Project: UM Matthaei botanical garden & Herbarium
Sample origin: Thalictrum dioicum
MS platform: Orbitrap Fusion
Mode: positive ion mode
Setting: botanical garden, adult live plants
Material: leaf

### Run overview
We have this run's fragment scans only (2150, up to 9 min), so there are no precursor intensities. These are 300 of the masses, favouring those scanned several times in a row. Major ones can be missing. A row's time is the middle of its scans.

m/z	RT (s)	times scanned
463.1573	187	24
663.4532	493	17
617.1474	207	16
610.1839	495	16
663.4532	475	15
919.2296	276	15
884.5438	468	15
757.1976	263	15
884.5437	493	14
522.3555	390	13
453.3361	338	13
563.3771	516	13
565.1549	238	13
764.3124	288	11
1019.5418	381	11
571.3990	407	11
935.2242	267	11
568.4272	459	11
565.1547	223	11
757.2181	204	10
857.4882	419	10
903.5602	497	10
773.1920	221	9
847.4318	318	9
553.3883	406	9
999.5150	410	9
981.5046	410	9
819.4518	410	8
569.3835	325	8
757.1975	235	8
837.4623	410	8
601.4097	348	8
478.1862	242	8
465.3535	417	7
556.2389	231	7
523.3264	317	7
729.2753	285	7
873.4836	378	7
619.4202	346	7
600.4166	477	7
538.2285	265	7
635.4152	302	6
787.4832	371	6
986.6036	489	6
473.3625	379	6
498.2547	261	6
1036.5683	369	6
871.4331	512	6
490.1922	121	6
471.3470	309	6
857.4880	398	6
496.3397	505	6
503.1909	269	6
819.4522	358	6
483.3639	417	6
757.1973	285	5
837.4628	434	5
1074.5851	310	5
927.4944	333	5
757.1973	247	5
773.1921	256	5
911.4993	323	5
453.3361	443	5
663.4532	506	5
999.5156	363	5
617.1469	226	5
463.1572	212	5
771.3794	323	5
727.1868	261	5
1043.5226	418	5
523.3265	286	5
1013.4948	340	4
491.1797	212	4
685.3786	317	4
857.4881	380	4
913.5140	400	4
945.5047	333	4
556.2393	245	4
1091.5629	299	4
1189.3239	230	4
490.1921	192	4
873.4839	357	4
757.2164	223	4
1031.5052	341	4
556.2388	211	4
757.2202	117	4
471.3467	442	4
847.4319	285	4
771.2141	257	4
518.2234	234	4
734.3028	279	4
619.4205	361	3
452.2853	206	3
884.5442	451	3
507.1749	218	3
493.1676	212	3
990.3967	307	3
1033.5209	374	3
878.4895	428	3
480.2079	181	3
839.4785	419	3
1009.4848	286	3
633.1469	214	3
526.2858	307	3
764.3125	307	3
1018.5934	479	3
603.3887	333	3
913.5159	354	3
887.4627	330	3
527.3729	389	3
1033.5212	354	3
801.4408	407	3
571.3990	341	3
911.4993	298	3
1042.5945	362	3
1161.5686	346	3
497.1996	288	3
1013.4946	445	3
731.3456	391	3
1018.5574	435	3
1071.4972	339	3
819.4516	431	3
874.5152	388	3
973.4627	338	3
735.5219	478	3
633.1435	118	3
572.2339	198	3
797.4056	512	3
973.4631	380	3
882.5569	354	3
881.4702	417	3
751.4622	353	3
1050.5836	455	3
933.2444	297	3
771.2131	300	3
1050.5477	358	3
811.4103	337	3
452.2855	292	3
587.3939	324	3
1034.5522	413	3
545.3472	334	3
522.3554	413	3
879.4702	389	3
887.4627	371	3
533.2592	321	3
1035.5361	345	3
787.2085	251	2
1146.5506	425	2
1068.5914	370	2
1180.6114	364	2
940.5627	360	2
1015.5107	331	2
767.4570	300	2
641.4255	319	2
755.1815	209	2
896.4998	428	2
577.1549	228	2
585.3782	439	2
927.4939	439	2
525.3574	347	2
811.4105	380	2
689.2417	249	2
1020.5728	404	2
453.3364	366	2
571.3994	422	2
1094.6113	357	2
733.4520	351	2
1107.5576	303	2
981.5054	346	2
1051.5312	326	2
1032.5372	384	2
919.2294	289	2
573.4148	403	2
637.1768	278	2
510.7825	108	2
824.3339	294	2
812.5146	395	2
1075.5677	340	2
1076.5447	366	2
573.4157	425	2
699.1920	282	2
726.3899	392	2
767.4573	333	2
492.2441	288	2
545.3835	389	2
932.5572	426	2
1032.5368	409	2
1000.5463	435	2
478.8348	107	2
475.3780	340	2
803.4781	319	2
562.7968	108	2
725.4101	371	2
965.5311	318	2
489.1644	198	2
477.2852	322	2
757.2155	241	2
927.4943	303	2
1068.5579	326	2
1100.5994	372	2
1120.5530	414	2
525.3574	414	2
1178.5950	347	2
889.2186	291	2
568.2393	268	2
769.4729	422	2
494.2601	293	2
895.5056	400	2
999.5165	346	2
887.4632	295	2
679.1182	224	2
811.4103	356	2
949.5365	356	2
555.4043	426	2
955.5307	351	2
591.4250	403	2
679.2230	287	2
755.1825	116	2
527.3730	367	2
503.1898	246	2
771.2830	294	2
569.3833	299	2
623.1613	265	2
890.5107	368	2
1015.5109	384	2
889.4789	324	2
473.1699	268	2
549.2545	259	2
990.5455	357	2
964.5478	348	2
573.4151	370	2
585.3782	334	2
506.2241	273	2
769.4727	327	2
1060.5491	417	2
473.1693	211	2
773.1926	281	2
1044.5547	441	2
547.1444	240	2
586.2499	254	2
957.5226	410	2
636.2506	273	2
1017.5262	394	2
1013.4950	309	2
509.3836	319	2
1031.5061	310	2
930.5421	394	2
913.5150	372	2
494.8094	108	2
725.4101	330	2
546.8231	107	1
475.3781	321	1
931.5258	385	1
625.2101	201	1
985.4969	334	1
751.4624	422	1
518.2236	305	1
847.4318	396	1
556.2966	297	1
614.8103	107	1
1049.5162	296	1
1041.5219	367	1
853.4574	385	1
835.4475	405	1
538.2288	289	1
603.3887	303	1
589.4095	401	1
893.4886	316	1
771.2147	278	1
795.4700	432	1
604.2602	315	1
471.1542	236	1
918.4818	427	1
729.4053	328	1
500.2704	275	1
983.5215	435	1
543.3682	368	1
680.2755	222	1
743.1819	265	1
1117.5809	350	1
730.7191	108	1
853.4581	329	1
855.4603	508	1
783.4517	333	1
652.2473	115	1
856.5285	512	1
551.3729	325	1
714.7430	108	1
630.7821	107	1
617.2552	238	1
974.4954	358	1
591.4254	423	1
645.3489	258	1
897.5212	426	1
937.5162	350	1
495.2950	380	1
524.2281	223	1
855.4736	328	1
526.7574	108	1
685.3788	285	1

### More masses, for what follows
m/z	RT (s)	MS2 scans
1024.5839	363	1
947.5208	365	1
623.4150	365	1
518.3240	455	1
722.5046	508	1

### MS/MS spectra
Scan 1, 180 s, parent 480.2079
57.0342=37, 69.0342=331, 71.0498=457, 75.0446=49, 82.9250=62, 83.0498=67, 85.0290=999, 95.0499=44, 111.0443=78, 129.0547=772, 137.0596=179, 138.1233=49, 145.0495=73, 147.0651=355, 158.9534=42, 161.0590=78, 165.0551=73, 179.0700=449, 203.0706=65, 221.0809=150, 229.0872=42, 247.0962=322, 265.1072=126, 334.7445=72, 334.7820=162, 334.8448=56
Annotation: Tentative: Verbasoside (C20H30O12, [M+NH4]+), CC1OC(OC2C(O)C(CO)OC(OCCc3ccc(O)c(O)c3)C2O)C(O)C(O)C1O, or a close isomer.
Peak formulas, by exact mass: 247.0962 = C14H15O4+ | 221.0809 = C12H13O4+ | 203.0706 = C12H11O3+ | 179.0700 = C10H11O3+ | 147.0651 = C6H11O4+ | 137.0596 = C8H9O2+ | 129.0547 = C6H9O3+ | 111.0443 = C6H7O2+ | 85.0290 = C4H5O2+ | 83.0498 = C5H7O+ | 75.0446 = C3H7O2+ | 71.0498 = C4H7O+ | 69.0342 = C4H5O+

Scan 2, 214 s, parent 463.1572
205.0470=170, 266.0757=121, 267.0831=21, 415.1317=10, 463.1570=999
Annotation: [M+Na]+ of C21H28O10; best candidate, uncertain: COc1cc(C(O)C(CO)Oc2c(OC)cc(C(O)C(O)CO)cc2OC)ccc1O.
Peak formulas, by exact mass: 463.1570 = C21H28NaO10+ precursor | 267.0831 = C11H16NaO6+ loss of C10H12O4 | 266.0757 = C11H15NaO6+• | 205.0470 = C9H10NaO4+
Structure candidates for C21H28O10 [M+Na]+, most likely first: COc1cc(C(O)C(CO)Oc2c(OC)cc(C(O)C(O)CO)cc2OC)ccc1O: 61% | not listed: 39%

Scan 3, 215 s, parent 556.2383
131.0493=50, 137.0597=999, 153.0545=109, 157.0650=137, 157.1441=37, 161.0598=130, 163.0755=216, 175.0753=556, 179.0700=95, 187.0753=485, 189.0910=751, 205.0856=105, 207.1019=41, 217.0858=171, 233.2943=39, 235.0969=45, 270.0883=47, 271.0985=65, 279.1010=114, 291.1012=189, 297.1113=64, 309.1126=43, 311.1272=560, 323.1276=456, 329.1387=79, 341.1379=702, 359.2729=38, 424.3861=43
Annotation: Level 2: C26H34O12 | [M+NH4]+ | OCC1C(c2ccc(OC3OC(CO)C(O)C(O)C3O)c(OC)c2)OCC1C(O)c1ccc(O)c(OC)c1 A positional isomer or stereoisomer could give the same spectrum.
Peak formulas, by exact mass: 291.1012 = C19H15O3+ | 279.1010 = C18H15O3+ | 217.0858 = C13H13O3+ | 207.1019 = C12H15O3+ | 205.0856 = C12H13O3+ | 189.0910 = C12H13O2+ | 187.0753 = C12H11O2+ | 175.0753 = C11H11O2+ | 163.0755 = C10H11O2+ | 157.0650 = C11H9O+ | 153.0545 = C8H9O3+ | 137.0597 = C8H9O2+

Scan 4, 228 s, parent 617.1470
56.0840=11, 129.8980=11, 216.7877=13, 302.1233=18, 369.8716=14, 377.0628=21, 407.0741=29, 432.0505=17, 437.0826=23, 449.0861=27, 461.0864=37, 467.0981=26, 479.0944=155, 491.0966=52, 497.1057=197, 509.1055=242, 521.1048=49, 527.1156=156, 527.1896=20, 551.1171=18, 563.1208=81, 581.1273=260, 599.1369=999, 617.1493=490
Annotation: [M+Na]+ of C27H30O15, probably Vicenin 2, O=c1cc(-c2ccc(O)cc2)oc2c(C3OC(CO)C(O)C(O)C3O)c(O)c(C3OC(CO)C(O)C(O)C3O)c(O)c12. Class: Flavonoids.
Peak formulas, by exact mass: 617.1493 = C27H30NaO15+ precursor | 599.1369 = C27H28NaO14+ loss of H2O | 527.1156 = C24H24NaO12+ loss of C3H6O3 | 509.1055 = C24H22NaO11+ loss of C3H8O4 | 497.1057 = C23H22NaO11+ loss of C4H8O4 | 479.0944 = C23H20NaO10+ loss of C4H10O5
Structure candidates for C27H30O15 [M+Na]+, most likely first: Vicenin 2, O=c1cc(-c2ccc(O)cc2)oc2c(C3OC(CO)C(O)C(O)C3O)c(O)c(C3OC(CO)C(O)C(O)C3O)c(O)c12: 83% | O=c1c(-c2ccc(O)cc2)coc2c(C3OC(CO)C(O)C(O)C3O)c(O)c(C3OC(CO)C(O)C(O)C3O)c(O)c12: 4% | not listed: 13%

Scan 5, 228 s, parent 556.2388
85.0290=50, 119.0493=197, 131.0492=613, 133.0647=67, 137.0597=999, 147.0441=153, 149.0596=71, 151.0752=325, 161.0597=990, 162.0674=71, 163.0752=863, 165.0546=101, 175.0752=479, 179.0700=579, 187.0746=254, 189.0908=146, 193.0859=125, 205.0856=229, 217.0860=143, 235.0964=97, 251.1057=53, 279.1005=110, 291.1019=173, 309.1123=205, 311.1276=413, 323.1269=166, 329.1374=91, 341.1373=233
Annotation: [M+NH4]+ of C26H34O12; a weak lead is COc1cc(C(OC2OC(CO)C(O)C(O)C2O)C(CO)Oc2ccc(C=CCO)cc2OC)ccc1O or something close to it.
Peak formulas, by exact mass: 329.1374 = C19H21O5+ | 291.1019 = C19H15O3+ | 235.0964 = C13H15O4+ | 217.0860 = C13H13O3+ | 205.0856 = C12H13O3+ | 193.0859 = C11H13O3+ | 189.0908 = C12H13O2+ | 187.0746 = C12H11O2+ | 179.0700 = C10H11O3+ | 175.0752 = C11H11O2+ | 165.0546 = C9H9O3+ | 163.0752 = C10H11O2+ | 161.0597 = C10H9O2+ | 151.0752 = C9H11O2+ | 149.0596 = C9H9O2+ | 147.0441 = C9H7O2+ | 137.0597 = C8H9O2+ | 133.0647 = C9H9O+ | 131.0492 = C9H7O+ | 119.0493 = C8H7O+ | 85.0290 = C4H5O2+

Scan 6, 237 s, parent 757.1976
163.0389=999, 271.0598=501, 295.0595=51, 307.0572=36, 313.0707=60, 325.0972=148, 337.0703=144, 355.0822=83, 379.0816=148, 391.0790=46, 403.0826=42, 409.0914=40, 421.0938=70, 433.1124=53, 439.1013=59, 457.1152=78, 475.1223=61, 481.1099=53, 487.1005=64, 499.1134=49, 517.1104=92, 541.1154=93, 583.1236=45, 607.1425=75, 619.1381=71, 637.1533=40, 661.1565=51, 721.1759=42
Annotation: [M+H]+ of C36H36O18; a weak lead is O=C(C=Cc1ccc(O)c(O)c1)OCC1OC(OC2C(c3c(O)cc4oc(-c5ccc(O)cc5)cc(=O)c4c3O)OC(CO)C(O)C2O)C(O)C(O)C1O or something close to it. Class: Flavonoids.
Peak formulas, by exact mass: 721.1759 = C36H33O16+ loss of 2 H2O | 661.1565 = C34H29O14+ | 637.1533 = C32H29O14+ loss of C4H8O4 | 607.1425 = C31H27O13+ loss of C5H10O5 | 475.1223 = C23H23O11+ | 439.1013 = C23H19O9+ | 433.1124 = C21H21O10+ | 421.0938 = C23H17O8+ | 409.0914 = C22H17O8+ | 403.0826 = C23H15O7+ | 379.0816 = C21H15O7+ | 355.0822 = C19H15O7+ | 337.0703 = C19H13O6+ | 313.0707 = C17H13O6+ | 295.0595 = C17H11O5+ | 271.0598 = C15H11O5+ | 163.0389 = C9H7O3+

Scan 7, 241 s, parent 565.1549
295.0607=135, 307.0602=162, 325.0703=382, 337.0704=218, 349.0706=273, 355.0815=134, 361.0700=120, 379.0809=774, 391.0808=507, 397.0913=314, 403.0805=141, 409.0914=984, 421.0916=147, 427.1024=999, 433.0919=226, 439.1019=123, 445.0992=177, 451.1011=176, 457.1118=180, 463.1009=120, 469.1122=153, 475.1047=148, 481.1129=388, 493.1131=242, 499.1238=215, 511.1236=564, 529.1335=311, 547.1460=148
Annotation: Neutral formula C26H28O14 ([M+H]+); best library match Isoschaftoside, SMILES O=c1cc(-c2ccc(O)cc2)oc2c(C3OC(CO)C(O)C(O)C3O)c(O)c(C3OCC(O)C(O)C3O)c(O)c12. Ambiguous: Schaftoside (O=c1cc(-c2ccc(O)cc2)oc2c(C3OCC(O)C(O)C3O)c(O)c(C3OC(CO)C(O)C(O)C3O)c(O)c12) fits too. Belongs to Phenylpropanoids and polyketides / Flavonoids.
Peak formulas, by exact mass: 529.1335 = C26H25O12+ loss of 2 H2O | 511.1236 = C26H23O11+ loss of 3 H2O | 499.1238 = C25H23O11+ | 493.1131 = C26H21O10+ | 481.1129 = C25H21O10+ | 469.1122 = C24H21O10+ | 463.1009 = C25H19O9+ | 457.1118 = C23H21O10+ loss of C3H8O4 | 451.1011 = C24H19O9+ | 445.0992 = C18H21O13+ loss of C8H8O | 439.1019 = C23H19O9+ | 433.0919 = C24H17O8+ | 427.1024 = C22H19O9+ loss of C4H10O5 | 421.0916 = C23H17O8+ | 403.0805 = C23H15O7+ | 397.0913 = C21H17O8+ loss of C5H12O6 | 355.0815 = C19H15O7+ | 337.0704 = C19H13O6+ | 325.0703 = C18H13O6+ | 307.0602 = C18H11O5+ | 295.0607 = C17H11O5+

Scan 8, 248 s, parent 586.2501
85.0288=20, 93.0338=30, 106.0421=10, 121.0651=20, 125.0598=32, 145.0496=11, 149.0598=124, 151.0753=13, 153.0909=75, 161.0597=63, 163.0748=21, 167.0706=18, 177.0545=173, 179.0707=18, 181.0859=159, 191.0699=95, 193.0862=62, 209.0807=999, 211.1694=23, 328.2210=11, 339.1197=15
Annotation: [M+NH4]+ of C27H36O13; a weak lead is Citrusin B, COc1cc(C(O)C(CO)Oc2c(OC)cc(C=CCO)cc2OC)ccc1OC1OC(CO)C(O)C(O)C1O or something close to it.
Peak formulas, by exact mass: 209.0807 = C11H13O4+ | 193.0862 = C11H13O3+ | 191.0699 = C11H11O3+ | 181.0859 = C10H13O3+ | 177.0545 = C10H9O3+ | 161.0597 = C10H9O2+ | 153.0909 = C9H13O2+ | 149.0598 = C9H9O2+
Structure candidates for C27H36O13 [M+NH4]+, most likely first: Citrusin B, COc1cc(C(O)C(CO)Oc2c(OC)cc(C=CCO)cc2OC)ccc1OC1OC(CO)C(O)C(O)C1O: 30% | Guaiacylglycerol beta-sinapyl ether 7-O-glucoside, COc1cc(C(OC2OC(CO)C(O)C(O)C2O)C(CO)Oc2c(OC)cc(C=CCO)cc2OC)ccc1O: 11% | COc1cc(C(O)C(CO)Oc2c(OC)cc(C=CCOC3OC(CO)C(O)C(O)C3O)cc2OC)ccc1O: 3% | not listed: 56%

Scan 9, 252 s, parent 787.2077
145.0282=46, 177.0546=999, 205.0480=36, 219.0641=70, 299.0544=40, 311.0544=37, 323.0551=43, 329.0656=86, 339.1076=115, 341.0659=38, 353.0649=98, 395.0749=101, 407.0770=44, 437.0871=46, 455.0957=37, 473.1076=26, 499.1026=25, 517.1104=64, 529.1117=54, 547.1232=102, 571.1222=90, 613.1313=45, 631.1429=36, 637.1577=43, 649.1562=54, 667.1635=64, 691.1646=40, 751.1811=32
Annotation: [M+H]+ of C37H38O19; a weak lead is COc1cc(C=CC(=O)OC2C(c3c(O)c(C4OC(CO)C(O)C(O)C4O)c(O)c4c(=O)cc(-c5ccc(O)c(O)c5)oc34)OC(CO)C(O)C2O)ccc1O or something close to it. Class: Flavonoids.
Peak formulas, by exact mass: 667.1635 = C33H31O15+ loss of C4H8O4 | 649.1562 = C33H29O14+ loss of C4H10O5 | 637.1577 = C32H29O14+ loss of C5H10O5 | 547.1232 = C29H23O11+ | 529.1117 = C29H21O10+ | 437.0871 = C23H17O9+ | 407.0770 = C22H15O8+ | 395.0749 = C21H15O8+ | 353.0649 = C19H13O7+ | 339.1076 = C16H19O8+ | 329.0656 = C17H13O7+ | 323.0551 = C18H11O6+ | 299.0544 = C16H11O6+ | 177.0546 = C10H9O3+ | 145.0282 = C9H5O2+

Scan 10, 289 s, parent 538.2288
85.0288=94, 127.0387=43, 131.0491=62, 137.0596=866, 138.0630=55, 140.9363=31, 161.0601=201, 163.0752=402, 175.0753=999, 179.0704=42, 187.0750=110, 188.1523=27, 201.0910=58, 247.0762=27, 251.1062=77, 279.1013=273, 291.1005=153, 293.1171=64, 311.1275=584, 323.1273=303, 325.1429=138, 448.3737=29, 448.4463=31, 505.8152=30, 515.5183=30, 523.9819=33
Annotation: [M+NH4]+ of C26H32O11; a weak lead is COc1cc(C2Oc3c(OC)cc(C=CCO)cc3C2COC2OC(CO)C(O)C(O)C2O)ccc1O or something close to it. Class: 2-arylbenzofuran flavonoids.
Peak formulas, by exact mass: 325.1429 = C20H21O4+ | 311.1275 = C19H19O4+ | 293.1171 = C19H17O3+ | 279.1013 = C18H15O3+ | 251.1062 = C17H15O2+ | 201.0910 = C13H13O2+ | 187.0750 = C12H11O2+ | 179.0704 = C10H11O3+ | 175.0753 = C11H11O2+ | 163.0752 = C10H11O2+ | 161.0601 = C10H9O2+ | 137.0596 = C8H9O2+ | 131.0491 = C9H7O+ | 85.0288 = C4H5O2+

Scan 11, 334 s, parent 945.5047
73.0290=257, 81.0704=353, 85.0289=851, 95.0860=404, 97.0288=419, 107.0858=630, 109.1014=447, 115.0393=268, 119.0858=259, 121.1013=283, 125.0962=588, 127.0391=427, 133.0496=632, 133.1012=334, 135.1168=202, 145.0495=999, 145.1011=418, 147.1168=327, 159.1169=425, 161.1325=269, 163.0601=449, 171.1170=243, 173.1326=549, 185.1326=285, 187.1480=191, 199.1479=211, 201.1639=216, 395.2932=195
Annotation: [M+H]+ of C47H76O19; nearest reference CC(=CCCC(C)C1CC(O)C2(C)C3CCC4C(C)(C)C(OC5OC(COC6OCC(O)C(O)C6O)C(O)C(O)C5O)CCC45CC35CC(O)C12C)C(=O)OC1OC(CO)C(O)C(O)C1O, or a close isomer. Belongs to Lipids and lipid-like molecules > Steroids and steroid derivatives.
Peak formulas, by exact mass: 199.1479 = C15H19+ | 185.1326 = C14H17+ | 171.1170 = C13H15+ | 119.0858 = C9H11+ | 115.0393 = C5H7O3+ | 109.1014 = C8H13+ | 107.0858 = C8H11+ | 97.0288 = C5H5O2+ | 95.0860 = C7H11+ | 85.0289 = C4H5O2+ | 81.0704 = C6H9+ | 73.0290 = C3H5O2+

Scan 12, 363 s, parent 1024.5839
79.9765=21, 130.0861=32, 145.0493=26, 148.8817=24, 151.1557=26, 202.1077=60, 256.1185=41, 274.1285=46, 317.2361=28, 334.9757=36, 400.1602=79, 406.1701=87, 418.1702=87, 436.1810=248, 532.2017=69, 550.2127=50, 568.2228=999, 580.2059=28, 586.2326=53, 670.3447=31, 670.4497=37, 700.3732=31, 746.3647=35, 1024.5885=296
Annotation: [M+H-H2O]+ of C53H87NO19; a weak lead is Tylvalosin, CCC1OC(=O)CC(OC(C)=O)C(C)C(OC2OC(C)C(OC3CC(C)(O)C(OC(=O)CC(C)C)C(C)O3)C(N(C)C)C2O)C(CC=O)CC(C)C(=O)C=CC(C)=CC1COC1OC(C)C(O)C(OC)C1OC or something close to it.
Peak formulas, by exact mass: 1024.5885 = C53H86NO18+ precursor | 586.2326 = C23H40NO16+ | 568.2228 = C23H38NO15+ | 436.1810 = C18H30NO11+ | 418.1702 = C18H28NO10+ | 406.1701 = C17H28NO10+ | 400.1602 = C18H26NO9+ | 274.1285 = C12H20NO6+ | 256.1185 = C12H18NO5+ | 202.1077 = C9H16NO4+
Structure candidates for C53H87NO19 [M+H-H2O]+, most likely first: Tylvalosin, CCC1OC(=O)CC(OC(C)=O)C(C)C(OC2OC(C)C(OC3CC(C)(O)C(OC(=O)CC(C)C)C(C)O3)C(N(C)C)C2O)C(CC=O)CC(C)C(=O)C=CC(C)=CC1COC1OC(C)C(O)C(OC)C1OC: 21% | not listed: 79%

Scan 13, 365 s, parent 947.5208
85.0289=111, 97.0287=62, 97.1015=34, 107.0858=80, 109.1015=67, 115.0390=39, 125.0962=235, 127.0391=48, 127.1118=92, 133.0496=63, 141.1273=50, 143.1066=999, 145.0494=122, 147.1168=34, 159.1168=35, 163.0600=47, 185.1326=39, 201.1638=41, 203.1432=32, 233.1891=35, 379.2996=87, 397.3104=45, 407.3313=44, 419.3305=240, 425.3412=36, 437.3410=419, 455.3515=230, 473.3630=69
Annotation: [M+H]+ of C47H78O19; a weak lead is Astragaloside VI, CC(C)(O)C1CCC(C)(C2C(O)CC3(C)C4CC(OC5OC(CO)C(O)C(O)C5O)C5C(C)(C)C(OC6OCC(O)C(O)C6OC6OC(CO)C(O)C(O)C6O)CCC56CC46CCC23C)O1 or something close to it.
Peak formulas, by exact mass: 473.3630 = C30H49O4+ | 455.3515 = C30H47O3+ | 437.3410 = C30H45O2+ | 419.3305 = C30H43O+ | 407.3313 = C29H43O+ | 397.3104 = C27H41O2+ | 379.2996 = C27H39O+ | 163.0600 = C6H11O5+ | 143.1066 = C8H15O2+ | 141.1273 = C9H17O+ | 133.0496 = C5H9O4+ | 127.1118 = C8H15O+ | 125.0962 = C8H13O+ | 109.1015 = C8H13+ | 107.0858 = C8H11+ | 97.0287 = C5H5O2+ | 85.0289 = C4H5O2+

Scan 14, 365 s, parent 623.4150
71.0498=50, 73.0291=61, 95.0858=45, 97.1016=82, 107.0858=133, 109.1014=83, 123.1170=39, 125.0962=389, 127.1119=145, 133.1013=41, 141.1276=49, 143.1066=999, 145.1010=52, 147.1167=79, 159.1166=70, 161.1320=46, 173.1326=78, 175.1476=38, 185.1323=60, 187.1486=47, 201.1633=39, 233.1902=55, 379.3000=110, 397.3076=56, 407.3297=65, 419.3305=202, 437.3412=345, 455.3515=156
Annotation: [M+H]+ of C35H58O9; a weak lead is CC(C)(O)C1CCC(C)(C2C(O)CC3(C)C4CC(O)C5C(C)(C)C(OC6OCC(O)C(O)C6O)CCC56CC46CCC23C)O1 or something close to it.
Peak formulas, by exact mass: 455.3515 = C30H47O3+ loss of C5H12O6 | 233.1902 = C16H25O+ | 185.1323 = C14H17+ | 143.1066 = C8H15O2+ | 141.1276 = C9H17O+ | 127.1119 = C8H15O+ | 125.0962 = C8H13O+ | 109.1014 = C8H13+ | 107.0858 = C8H11+ | 97.1016 = C7H13+ | 95.0858 = C7H11+ | 73.0291 = C3H5O2+ | 71.0498 = C4H7O+

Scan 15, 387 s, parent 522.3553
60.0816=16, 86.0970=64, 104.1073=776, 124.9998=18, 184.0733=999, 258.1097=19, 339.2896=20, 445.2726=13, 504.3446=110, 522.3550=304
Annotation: Fragments are those of a lysophosphatidylcholine. Mass fits LPC 18:1, C26H52NO7P, as [M+H]+.
Peak formulas, by exact mass: 522.3550 = C26H53NO7P+ precursor | 504.3446 = C26H51NO6P+ loss of H2O | 184.0733 = C5H15NO4P+ | 104.1073 = C5H14NO+ | 86.0970 = C5H12N+

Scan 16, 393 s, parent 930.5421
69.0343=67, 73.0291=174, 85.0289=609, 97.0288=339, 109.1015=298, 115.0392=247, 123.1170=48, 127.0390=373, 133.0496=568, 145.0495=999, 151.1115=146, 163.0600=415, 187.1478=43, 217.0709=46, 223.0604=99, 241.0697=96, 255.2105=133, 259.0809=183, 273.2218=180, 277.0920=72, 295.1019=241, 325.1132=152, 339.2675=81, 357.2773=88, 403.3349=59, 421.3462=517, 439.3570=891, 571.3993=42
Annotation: [M+NH4]+ of C47H76O17; a weak lead is CC1(C)CCC2(C(=O)O)CCC3(C)C(=CCC4C5(C)CCC(OC6OC(COC7OCC(O)C(O)C7O)C(O)C(O)C6OC6OC(CO)C(O)C(O)C6O)C(C)(C)C5CCC43C)C2C1 or something close to it. Class: Prenol lipids.
Peak formulas, by exact mass: 571.3993 = C35H55O6+ | 439.3570 = C30H47O2+ | 421.3462 = C30H45O+ | 403.3349 = C30H43+ | 339.2675 = C24H35O+ | 325.1132 = C12H21O10+ | 295.1019 = C11H19O9+ | 277.0920 = C11H17O8+ | 273.2218 = C19H29O+ | 259.0809 = C11H15O7+ | 255.2105 = C19H27+ | 223.0604 = C11H11O5+ | 217.0709 = C9H13O6+ | 163.0600 = C6H11O5+ | 151.1115 = C10H15O+ | 133.0496 = C5H9O4+ | 123.1170 = C9H15+ | 115.0392 = C5H7O3+ | 109.1015 = C8H13+ | 97.0288 = C5H5O2+ | 85.0289 = C4H5O2+ | 73.0291 = C3H5O2+ | 69.0343 = C4H5O+

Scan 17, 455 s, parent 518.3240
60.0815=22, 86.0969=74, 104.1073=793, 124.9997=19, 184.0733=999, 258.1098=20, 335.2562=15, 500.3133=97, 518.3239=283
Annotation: [M+H]+ of LPC 18:3, C26H48NO7P (rule-based lipid annotation).
Peak formulas, by exact mass: 518.3239 = C26H49NO7P+ precursor | 500.3133 = C26H47NO6P+ loss of H2O | 184.0733 = C5H15NO4P+ | 104.1073 = C5H14NO+ | 86.0969 = C5H12N+

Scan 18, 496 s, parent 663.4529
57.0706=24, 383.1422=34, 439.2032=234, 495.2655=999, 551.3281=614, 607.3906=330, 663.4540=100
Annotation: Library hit: Tris(2,4-di-tert-butylphenyl)phosphate; C42H63O4P; [M+H]+; CC(C)(C)c1ccc(OP(=O)(Oc2ccc(C(C)(C)C)cc2C(C)(C)C)Oc2ccc(C(C)(C)C)cc2C(C)(C)C)c(C(C)(C)C)c1. (Organic acids and derivatives / Organic phosphoric acids and derivatives).
Peak formulas, by exact mass: 663.4540 = C42H64O4P+ precursor | 607.3906 = C38H56O4P+ loss of C4H8 | 551.3281 = C34H48O4P+ loss of C8H16 | 495.2655 = C30H40O4P+ loss of C12H24 | 439.2032 = C26H32O4P+ | 383.1422 = C22H24O4P+

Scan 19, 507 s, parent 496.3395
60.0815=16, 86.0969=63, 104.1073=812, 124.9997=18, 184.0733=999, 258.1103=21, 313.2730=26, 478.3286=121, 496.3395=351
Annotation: LPC 16:0, C24H50NO7P, [M+H]+; lysophosphatidylcholine by its class-specific fragments.
Peak formulas, by exact mass: 496.3395 = C24H51NO7P+ precursor | 478.3286 = C24H49NO6P+ loss of H2O | 184.0733 = C5H15NO4P+ | 104.1073 = C5H14NO+ | 86.0969 = C5H12N+

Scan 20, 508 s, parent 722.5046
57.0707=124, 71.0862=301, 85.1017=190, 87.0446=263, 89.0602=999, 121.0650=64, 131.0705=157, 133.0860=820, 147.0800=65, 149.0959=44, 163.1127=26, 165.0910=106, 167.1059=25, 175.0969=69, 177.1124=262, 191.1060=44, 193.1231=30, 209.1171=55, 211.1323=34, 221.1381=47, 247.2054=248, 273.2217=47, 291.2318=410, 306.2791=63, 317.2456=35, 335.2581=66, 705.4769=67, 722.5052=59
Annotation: [M+NH4]+ of C37H68O12; a weak lead is CCCCCCCCCc1ccc(OCCOCCOCCOCCOCCOCCOCCOCCOCCOCCOCCO)cc1 or something close to it. Class: Phenol ethers.
Peak formulas, by exact mass: 722.5052 = C37H72NO12+ precursor | 705.4769 = C37H69O12+ loss of NH3 | 335.2581 = C21H35O3+ | 306.2791 = C20H36NO+ | 291.2318 = C19H31O2+ | 273.2217 = C19H29O+ | 247.2054 = C17H27O+ | 221.1381 = C10H21O5+ | 209.1171 = C12H17O3+ | 191.1060 = C12H15O2+ | 177.1124 = C8H17O4+ | 175.0969 = C8H15O4+ | 165.0910 = C10H13O2+ | 149.0959 = C10H13O+ | 147.0800 = C10H11O+ | 131.0705 = C6H11O3+ | 121.0650 = C8H9O+ | 89.0602 = C4H9O2+ | 87.0446 = C4H7O2+ | 85.1017 = C6H13+ | 71.0862 = C5H11+ | 57.0707 = C4H9+
Structure candidates for C37H68O12 [M+NH4]+, most likely first: CCCCCCCCCc1ccc(OCCOCCOCCOCCOCCOCCOCCOCCOCCOCCOCCO)cc1: 37% | CCCCCCC(C)(C)c1ccc(OCCOCCOCCOCCOCCOCCOCCOCCOCCOCCOCCO)cc1: 11% | CCC(C)CCC(CC)c1ccc(OCCOCCOCCOCCOCCOCCOCCOCCOCCOCCOCCO)cc1: 6% | not listed: 46%

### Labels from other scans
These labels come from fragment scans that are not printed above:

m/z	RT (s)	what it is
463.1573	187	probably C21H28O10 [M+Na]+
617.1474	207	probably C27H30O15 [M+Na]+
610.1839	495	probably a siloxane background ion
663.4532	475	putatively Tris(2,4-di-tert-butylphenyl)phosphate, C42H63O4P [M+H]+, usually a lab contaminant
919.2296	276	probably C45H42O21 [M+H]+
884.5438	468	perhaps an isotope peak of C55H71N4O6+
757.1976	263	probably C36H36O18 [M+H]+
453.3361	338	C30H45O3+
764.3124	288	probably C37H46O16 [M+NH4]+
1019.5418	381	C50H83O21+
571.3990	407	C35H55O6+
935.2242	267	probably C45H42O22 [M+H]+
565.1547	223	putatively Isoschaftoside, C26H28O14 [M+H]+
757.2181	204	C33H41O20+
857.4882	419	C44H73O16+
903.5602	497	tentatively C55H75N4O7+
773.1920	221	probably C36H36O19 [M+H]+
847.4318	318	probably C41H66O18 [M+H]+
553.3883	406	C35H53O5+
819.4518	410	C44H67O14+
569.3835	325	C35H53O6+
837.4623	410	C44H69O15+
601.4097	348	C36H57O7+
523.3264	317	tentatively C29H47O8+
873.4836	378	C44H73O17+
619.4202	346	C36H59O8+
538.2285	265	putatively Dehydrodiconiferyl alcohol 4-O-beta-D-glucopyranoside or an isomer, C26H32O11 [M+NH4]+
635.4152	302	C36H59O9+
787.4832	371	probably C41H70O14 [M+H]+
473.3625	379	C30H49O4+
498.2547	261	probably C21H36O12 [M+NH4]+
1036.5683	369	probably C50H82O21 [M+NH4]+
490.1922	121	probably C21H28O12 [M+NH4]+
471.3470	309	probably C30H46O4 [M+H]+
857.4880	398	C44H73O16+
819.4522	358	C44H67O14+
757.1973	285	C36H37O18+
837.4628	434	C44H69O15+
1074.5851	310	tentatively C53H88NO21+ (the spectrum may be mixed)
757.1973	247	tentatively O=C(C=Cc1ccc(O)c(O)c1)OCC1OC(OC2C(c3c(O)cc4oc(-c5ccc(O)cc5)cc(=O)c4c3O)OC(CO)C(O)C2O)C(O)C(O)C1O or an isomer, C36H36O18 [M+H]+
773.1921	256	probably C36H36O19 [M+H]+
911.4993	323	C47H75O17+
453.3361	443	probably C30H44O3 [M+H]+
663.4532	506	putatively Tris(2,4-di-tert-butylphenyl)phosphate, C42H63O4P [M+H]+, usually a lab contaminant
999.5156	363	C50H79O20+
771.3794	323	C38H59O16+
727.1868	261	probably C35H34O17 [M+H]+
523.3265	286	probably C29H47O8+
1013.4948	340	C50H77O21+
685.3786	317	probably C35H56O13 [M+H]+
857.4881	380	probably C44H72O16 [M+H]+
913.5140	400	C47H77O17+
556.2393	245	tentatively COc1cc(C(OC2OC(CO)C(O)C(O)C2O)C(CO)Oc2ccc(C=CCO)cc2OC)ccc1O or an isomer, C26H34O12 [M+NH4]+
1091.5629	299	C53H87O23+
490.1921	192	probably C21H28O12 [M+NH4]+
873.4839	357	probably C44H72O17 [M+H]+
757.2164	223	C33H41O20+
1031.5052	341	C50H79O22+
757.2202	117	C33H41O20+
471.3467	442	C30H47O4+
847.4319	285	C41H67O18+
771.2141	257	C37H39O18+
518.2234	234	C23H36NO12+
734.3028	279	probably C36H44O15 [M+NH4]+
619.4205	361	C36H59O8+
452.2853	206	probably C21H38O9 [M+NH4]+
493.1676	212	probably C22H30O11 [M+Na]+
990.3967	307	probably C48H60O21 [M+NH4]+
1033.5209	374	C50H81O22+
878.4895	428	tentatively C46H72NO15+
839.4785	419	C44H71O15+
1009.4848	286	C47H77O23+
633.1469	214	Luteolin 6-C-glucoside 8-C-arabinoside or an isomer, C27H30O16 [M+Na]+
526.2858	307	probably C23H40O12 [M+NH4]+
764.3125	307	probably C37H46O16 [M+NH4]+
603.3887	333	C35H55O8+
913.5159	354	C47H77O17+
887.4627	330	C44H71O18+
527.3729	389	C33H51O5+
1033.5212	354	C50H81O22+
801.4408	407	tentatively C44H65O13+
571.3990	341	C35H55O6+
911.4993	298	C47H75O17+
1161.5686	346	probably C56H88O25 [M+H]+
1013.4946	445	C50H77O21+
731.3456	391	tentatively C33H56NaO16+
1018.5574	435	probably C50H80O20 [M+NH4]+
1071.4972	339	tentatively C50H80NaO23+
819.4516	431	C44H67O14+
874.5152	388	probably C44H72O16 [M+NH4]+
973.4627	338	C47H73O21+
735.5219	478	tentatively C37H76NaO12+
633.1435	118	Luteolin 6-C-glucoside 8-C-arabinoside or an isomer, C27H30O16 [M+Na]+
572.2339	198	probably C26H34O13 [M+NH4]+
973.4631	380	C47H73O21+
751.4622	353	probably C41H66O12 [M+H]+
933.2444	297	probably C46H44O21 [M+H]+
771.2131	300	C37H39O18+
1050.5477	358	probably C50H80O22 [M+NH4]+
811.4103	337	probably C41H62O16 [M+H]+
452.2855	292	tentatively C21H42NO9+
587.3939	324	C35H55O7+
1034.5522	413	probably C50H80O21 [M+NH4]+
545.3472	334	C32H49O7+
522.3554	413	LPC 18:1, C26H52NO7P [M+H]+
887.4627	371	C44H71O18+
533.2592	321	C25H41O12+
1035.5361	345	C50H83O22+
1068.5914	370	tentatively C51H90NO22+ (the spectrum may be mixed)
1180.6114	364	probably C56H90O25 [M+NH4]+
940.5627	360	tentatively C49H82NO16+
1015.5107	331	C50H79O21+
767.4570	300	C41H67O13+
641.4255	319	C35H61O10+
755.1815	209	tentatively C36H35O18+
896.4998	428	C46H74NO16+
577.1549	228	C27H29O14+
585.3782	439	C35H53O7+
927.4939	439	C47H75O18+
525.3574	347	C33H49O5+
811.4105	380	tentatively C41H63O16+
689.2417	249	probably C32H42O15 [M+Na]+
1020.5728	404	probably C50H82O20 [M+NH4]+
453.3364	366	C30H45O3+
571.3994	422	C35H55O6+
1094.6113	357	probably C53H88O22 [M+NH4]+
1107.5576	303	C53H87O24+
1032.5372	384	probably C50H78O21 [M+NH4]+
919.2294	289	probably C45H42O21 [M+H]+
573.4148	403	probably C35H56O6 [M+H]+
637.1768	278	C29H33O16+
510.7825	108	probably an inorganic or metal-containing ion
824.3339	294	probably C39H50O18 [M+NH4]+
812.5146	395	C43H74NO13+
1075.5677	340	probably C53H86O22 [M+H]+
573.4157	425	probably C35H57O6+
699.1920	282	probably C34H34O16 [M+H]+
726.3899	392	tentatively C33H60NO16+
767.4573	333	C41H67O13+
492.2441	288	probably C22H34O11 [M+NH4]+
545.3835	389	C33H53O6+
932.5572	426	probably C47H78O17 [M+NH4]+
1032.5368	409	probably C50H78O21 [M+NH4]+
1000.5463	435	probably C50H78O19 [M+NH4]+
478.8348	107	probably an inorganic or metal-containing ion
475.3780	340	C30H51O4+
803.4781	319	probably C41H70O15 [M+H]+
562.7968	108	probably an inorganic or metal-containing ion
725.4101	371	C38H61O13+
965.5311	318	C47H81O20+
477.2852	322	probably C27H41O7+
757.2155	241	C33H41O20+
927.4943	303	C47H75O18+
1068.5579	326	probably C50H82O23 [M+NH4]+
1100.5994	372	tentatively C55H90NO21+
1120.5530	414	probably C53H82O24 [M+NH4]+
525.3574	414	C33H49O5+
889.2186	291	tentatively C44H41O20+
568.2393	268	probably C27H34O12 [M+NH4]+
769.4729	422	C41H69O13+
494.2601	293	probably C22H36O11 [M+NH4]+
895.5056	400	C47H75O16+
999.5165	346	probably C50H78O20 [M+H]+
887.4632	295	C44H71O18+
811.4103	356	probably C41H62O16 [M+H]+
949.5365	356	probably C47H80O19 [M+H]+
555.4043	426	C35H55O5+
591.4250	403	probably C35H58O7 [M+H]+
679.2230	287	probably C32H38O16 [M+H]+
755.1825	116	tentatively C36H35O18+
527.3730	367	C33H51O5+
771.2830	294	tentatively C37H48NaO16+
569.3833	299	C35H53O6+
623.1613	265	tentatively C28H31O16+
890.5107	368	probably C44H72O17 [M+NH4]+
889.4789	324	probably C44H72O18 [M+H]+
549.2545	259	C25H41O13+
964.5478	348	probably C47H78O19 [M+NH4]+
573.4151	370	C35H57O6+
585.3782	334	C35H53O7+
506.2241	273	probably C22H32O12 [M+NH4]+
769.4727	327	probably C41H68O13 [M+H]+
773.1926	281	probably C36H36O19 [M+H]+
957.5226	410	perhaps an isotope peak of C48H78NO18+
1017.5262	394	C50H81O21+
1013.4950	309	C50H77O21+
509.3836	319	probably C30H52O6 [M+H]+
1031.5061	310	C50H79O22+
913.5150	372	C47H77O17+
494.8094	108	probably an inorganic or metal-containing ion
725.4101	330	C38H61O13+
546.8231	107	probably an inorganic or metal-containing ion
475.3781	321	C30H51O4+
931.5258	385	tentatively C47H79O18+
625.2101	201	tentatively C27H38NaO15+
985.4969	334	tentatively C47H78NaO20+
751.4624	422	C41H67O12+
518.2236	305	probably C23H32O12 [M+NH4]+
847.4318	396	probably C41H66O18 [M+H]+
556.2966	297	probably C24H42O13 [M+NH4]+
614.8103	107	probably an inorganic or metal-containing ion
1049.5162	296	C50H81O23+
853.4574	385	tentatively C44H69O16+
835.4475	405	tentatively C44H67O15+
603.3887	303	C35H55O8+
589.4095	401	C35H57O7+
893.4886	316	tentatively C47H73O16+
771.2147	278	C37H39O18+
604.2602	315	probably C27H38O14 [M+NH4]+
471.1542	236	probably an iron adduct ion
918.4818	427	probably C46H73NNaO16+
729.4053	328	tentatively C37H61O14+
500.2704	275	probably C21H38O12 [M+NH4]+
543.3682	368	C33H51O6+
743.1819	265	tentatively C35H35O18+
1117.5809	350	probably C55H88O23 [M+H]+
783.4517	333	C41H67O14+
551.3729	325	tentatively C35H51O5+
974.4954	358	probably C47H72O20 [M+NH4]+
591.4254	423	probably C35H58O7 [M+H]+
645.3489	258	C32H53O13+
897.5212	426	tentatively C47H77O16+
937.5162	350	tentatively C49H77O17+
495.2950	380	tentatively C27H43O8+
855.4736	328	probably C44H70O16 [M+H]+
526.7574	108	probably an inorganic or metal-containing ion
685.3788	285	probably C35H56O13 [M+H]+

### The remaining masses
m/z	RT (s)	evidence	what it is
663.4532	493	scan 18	putatively Tris(2,4-di-tert-butylphenyl)phosphate, C42H63O4P [M+H]+, usually a lab contaminant
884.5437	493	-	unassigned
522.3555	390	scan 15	LPC 18:1, C26H52NO7P [M+H]+
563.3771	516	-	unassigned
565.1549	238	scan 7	putatively Isoschaftoside or an isomer, C26H28O14 [M+H]+
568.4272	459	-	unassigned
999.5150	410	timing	probably [M+H-H2O]+ of the molecule that gives 1034.5522 (C50H80O21)
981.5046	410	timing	probably [M+H-2H2O]+ of the molecule that gives 1034.5522 (C50H80O21)
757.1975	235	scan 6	tentatively O=C(C=Cc1ccc(O)c(O)c1)OCC1OC(OC2C(c3c(O)cc4oc(-c5ccc(O)cc5)cc(=O)c4c3O)OC(CO)C(O)C2O)C(O)C(O)C1O or an isomer, C36H36O18 [M+H]+
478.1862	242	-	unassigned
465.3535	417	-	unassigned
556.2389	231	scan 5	tentatively COc1cc(C(OC2OC(CO)C(O)C(O)C2O)C(CO)Oc2ccc(C=CCO)cc2OC)ccc1O or an isomer, C26H34O12 [M+NH4]+
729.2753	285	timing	probably [M+H-H2O]+ of the molecule that gives 764.3124 (C37H46O16)
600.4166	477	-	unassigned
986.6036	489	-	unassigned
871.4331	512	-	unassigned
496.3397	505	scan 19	LPC 16:0, C24H50NO7P [M+H]+
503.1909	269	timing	probably [M+H-H2O]+ of the molecule that gives 538.2285 (C26H32O11)
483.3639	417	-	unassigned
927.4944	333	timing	probably [M+H-H2O]+ of the molecule that gives 945.5047 (C47H76O19)
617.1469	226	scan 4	likely Vicenin 2, C27H30O15 [M+Na]+
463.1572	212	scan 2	tentatively COc1cc(C(O)C(CO)Oc2c(OC)cc(C(O)C(O)CO)cc2OC)ccc1O, C21H28O10 [M+Na]+
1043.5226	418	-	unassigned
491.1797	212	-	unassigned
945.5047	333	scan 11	tentatively CC(=CCCC(C)C1CC(O)C2(C)C3CCC4C(C)(C)C(OC5OC(COC6OCC(O)C(O)C6O)C(O)C(O)C5O)CCC45CC35CC(O)C12C)C(=O)OC1OC(CO)C(O)C(O)C1O or an isomer, C47H76O19 [M+H]+
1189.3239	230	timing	probably [2M+H]+ of the molecule that gives 617.1469 (likely Vicenin 2)
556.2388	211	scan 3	putatively COc1cc(C(O)C2COC(c3ccc(OC4OC(CO)C(O)C(O)C4O)c(OC)c3)C2CO)ccc1O or an isomer, C26H34O12 [M+NH4]+
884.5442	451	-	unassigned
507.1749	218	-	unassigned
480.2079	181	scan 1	tentatively Verbasoside or an isomer, C20H30O12 [M+NH4]+
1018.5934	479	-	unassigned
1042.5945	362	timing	probably [M+H]+ of the molecule that gives 1024.5839 (tentatively Tylvalosin or an isomer)
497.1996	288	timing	probably [M+Na]+ of the molecule that gives 492.2441 (C22H34O11)
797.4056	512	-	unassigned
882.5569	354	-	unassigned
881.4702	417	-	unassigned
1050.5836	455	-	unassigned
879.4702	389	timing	probably [M+Na]+ of the molecule that gives 874.5152 (C44H72O16)
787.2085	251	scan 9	tentatively COc1cc(C=CC(=O)OC2C(c3c(O)c(C4OC(CO)C(O)C(O)C4O)c(O)c4c(=O)cc(-c5ccc(O)c(O)c5)oc34)OC(CO)C(O)C2O)ccc1O or an isomer, C37H38O19 [M+H]+
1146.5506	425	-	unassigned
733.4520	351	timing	probably [M+H-H2O]+ of the molecule that gives 751.4622 (C41H66O12)
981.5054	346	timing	probably [M+H-H2O]+ of the molecule that gives 999.5165 (C50H78O20)
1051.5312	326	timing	probably [M+H]+ of the molecule that gives 1068.5579 (C50H82O23)
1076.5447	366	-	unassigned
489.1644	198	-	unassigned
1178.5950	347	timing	probably [M+NH4]+ of the molecule that gives 1161.5686 (C56H88O25)
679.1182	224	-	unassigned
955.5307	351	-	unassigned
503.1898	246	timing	probably [M+H-2H2O]+ of the molecule that gives 556.2393 (C26H34O12)
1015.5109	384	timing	probably [M+H]+ of the molecule that gives 1032.5372 (C50H78O21)
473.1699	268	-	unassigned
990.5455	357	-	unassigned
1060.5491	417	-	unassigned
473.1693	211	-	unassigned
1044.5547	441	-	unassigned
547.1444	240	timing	probably [M+H-H2O]+ of the molecule that gives 565.1549 (putatively Isoschaftoside or an isomer)
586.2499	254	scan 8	tentatively Citrusin B or an isomer, C27H36O13 [M+NH4]+
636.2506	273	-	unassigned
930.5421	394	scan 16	tentatively CC1(C)CCC2(C(=O)O)CCC3(C)C(=CCC4C5(C)CCC(OC6OC(COC7OCC(O)C(O)C7O)C(O)C(O)C6OC6OC(CO)C(O)C(O)C6O)C(C)(C)C5CCC43C)C2C1 or an isomer, C47H76O17 [M+NH4]+
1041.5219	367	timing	probably [M+Na]+ of the molecule that gives 1036.5683 (C50H82O21)
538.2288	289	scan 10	tentatively COc1cc(C2Oc3c(OC)cc(C=CCO)cc3C2COC2OC(CO)C(O)C(O)C2O)ccc1O or an isomer, C26H32O11 [M+NH4]+
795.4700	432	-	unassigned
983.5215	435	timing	probably [M+H-H2O]+ of the molecule that gives 1018.5574 (C50H80O20)
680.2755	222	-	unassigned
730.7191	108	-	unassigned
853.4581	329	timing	probably [M+H-2H2O]+ of the molecule that gives 889.4789 (C44H72O18)
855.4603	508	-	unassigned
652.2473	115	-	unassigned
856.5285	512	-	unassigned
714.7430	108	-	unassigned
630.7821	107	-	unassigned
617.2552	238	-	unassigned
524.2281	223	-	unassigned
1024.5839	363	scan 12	tentatively Tylvalosin or an isomer, C53H87NO19 [M+H-H2O]+
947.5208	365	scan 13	tentatively Astragaloside VI or an isomer, C47H78O19 [M+H]+
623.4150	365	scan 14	tentatively CC(C)(O)C1CCC(C)(C2C(O)CC3(C)C4CC(O)C5C(C)(C)C(OC6OCC(O)C(O)C6O)CCC56CC46CCC23C)O1 or an isomer, C35H58O9 [M+H]+
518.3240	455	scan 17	LPC 18:3, C26H48NO7P [M+H]+
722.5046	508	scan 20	tentatively CCCCCCCCCc1ccc(OCCOCCOCCOCCOCCOCCOCCOCCOCCOCCOCCO)cc1 or an isomer, C37H68O12 [M+NH4]+, usually a lab contaminant

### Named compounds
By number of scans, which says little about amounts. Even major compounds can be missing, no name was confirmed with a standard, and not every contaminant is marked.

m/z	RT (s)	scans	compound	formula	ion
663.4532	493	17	putatively Tris(2,4-di-tert-butylphenyl)phosphate, usually a lab contaminant	C42H63O4P	[M+H]+
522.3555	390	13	LPC 18:1	C26H52NO7P	[M+H]+
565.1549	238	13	putatively Isoschaftoside or an isomer	C26H28O14	[M+H]+
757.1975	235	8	tentatively O=C(C=Cc1ccc(O)c(O)c1)OCC1OC(OC2C(c3c(O)cc4oc(-c5ccc(O)cc5)cc(=O)c4c3O)OC(CO)C(O)C2O)C(O)C(O)C1O or an isomer	C36H36O18	[M+H]+
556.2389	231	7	tentatively COc1cc(C(OC2OC(CO)C(O)C(O)C2O)C(CO)Oc2ccc(C=CCO)cc2OC)ccc1O or an isomer	C26H34O12	[M+NH4]+
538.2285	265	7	putatively Dehydrodiconiferyl alcohol 4-O-beta-D-glucopyranoside or an isomer	C26H32O11	[M+NH4]+
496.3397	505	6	LPC 16:0	C24H50NO7P	[M+H]+
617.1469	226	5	likely Vicenin 2	C27H30O15	[M+Na]+
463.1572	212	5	tentatively COc1cc(C(O)C(CO)Oc2c(OC)cc(C(O)C(O)CO)cc2OC)ccc1O	C21H28O10	[M+Na]+
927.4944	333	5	tentatively CC(=CCCC(C)C1CC(O)C2(C)C3CCC4C(C)(C)C(OC5OC(COC6OCC(O)C(O)C6O)C(O)C(O)C5O)CCC45CC35CC(O)C12C)C(=O)OC1OC(CO)C(O)C(O)C1O or an isomer	C47H76O19	probably [M+H-H2O]+
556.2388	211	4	putatively COc1cc(C(O)C2COC(c3ccc(OC4OC(CO)C(O)C(O)C4O)c(OC)c3)C2CO)ccc1O or an isomer	C26H34O12	[M+NH4]+
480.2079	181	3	tentatively Verbasoside or an isomer	C20H30O12	[M+NH4]+
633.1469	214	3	Luteolin 6-C-glucoside 8-C-arabinoside or an isomer	C27H30O16	[M+Na]+
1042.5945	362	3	tentatively Tylvalosin or an isomer	C53H87NO19	probably [M+H]+
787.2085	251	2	tentatively COc1cc(C=CC(=O)OC2C(c3c(O)c(C4OC(CO)C(O)C(O)C4O)c(O)c4c(=O)cc(-c5ccc(O)c(O)c5)oc34)OC(CO)C(O)C2O)ccc1O or an isomer	C37H38O19	[M+H]+
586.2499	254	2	tentatively Citrusin B or an isomer	C27H36O13	[M+NH4]+
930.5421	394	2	tentatively CC1(C)CCC2(C(=O)O)CCC3(C)C(=CCC4C5(C)CCC(OC6OC(COC7OCC(O)C(O)C7O)C(O)C(O)C6OC6OC(CO)C(O)C(O)C6O)C(C)(C)C5CCC43C)C2C1 or an isomer	C47H76O17	[M+NH4]+
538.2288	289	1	tentatively COc1cc(C2Oc3c(OC)cc(C=CCO)cc3C2COC2OC(CO)C(O)C(O)C2O)ccc1O or an isomer	C26H32O11	[M+NH4]+
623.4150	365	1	tentatively CC(C)(O)C1CCC(C)(C2C(O)CC3(C)C4CC(O)C5C(C)(C)C(OC6OCC(O)C(O)C6O)CCC56CC46CCC23C)O1 or an isomer	C35H58O9	[M+H]+
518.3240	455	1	LPC 18:3	C26H48NO7P	[M+H]+
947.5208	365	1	tentatively Astragaloside VI or an isomer	C47H78O19	[M+H]+
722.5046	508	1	tentatively CCCCCCCCCc1ccc(OCCOCCOCCOCCOCCOCCOCCOCCOCCOCCOCCO)cc1 or an isomer, usually a lab contaminant	C37H68O12	[M+NH4]+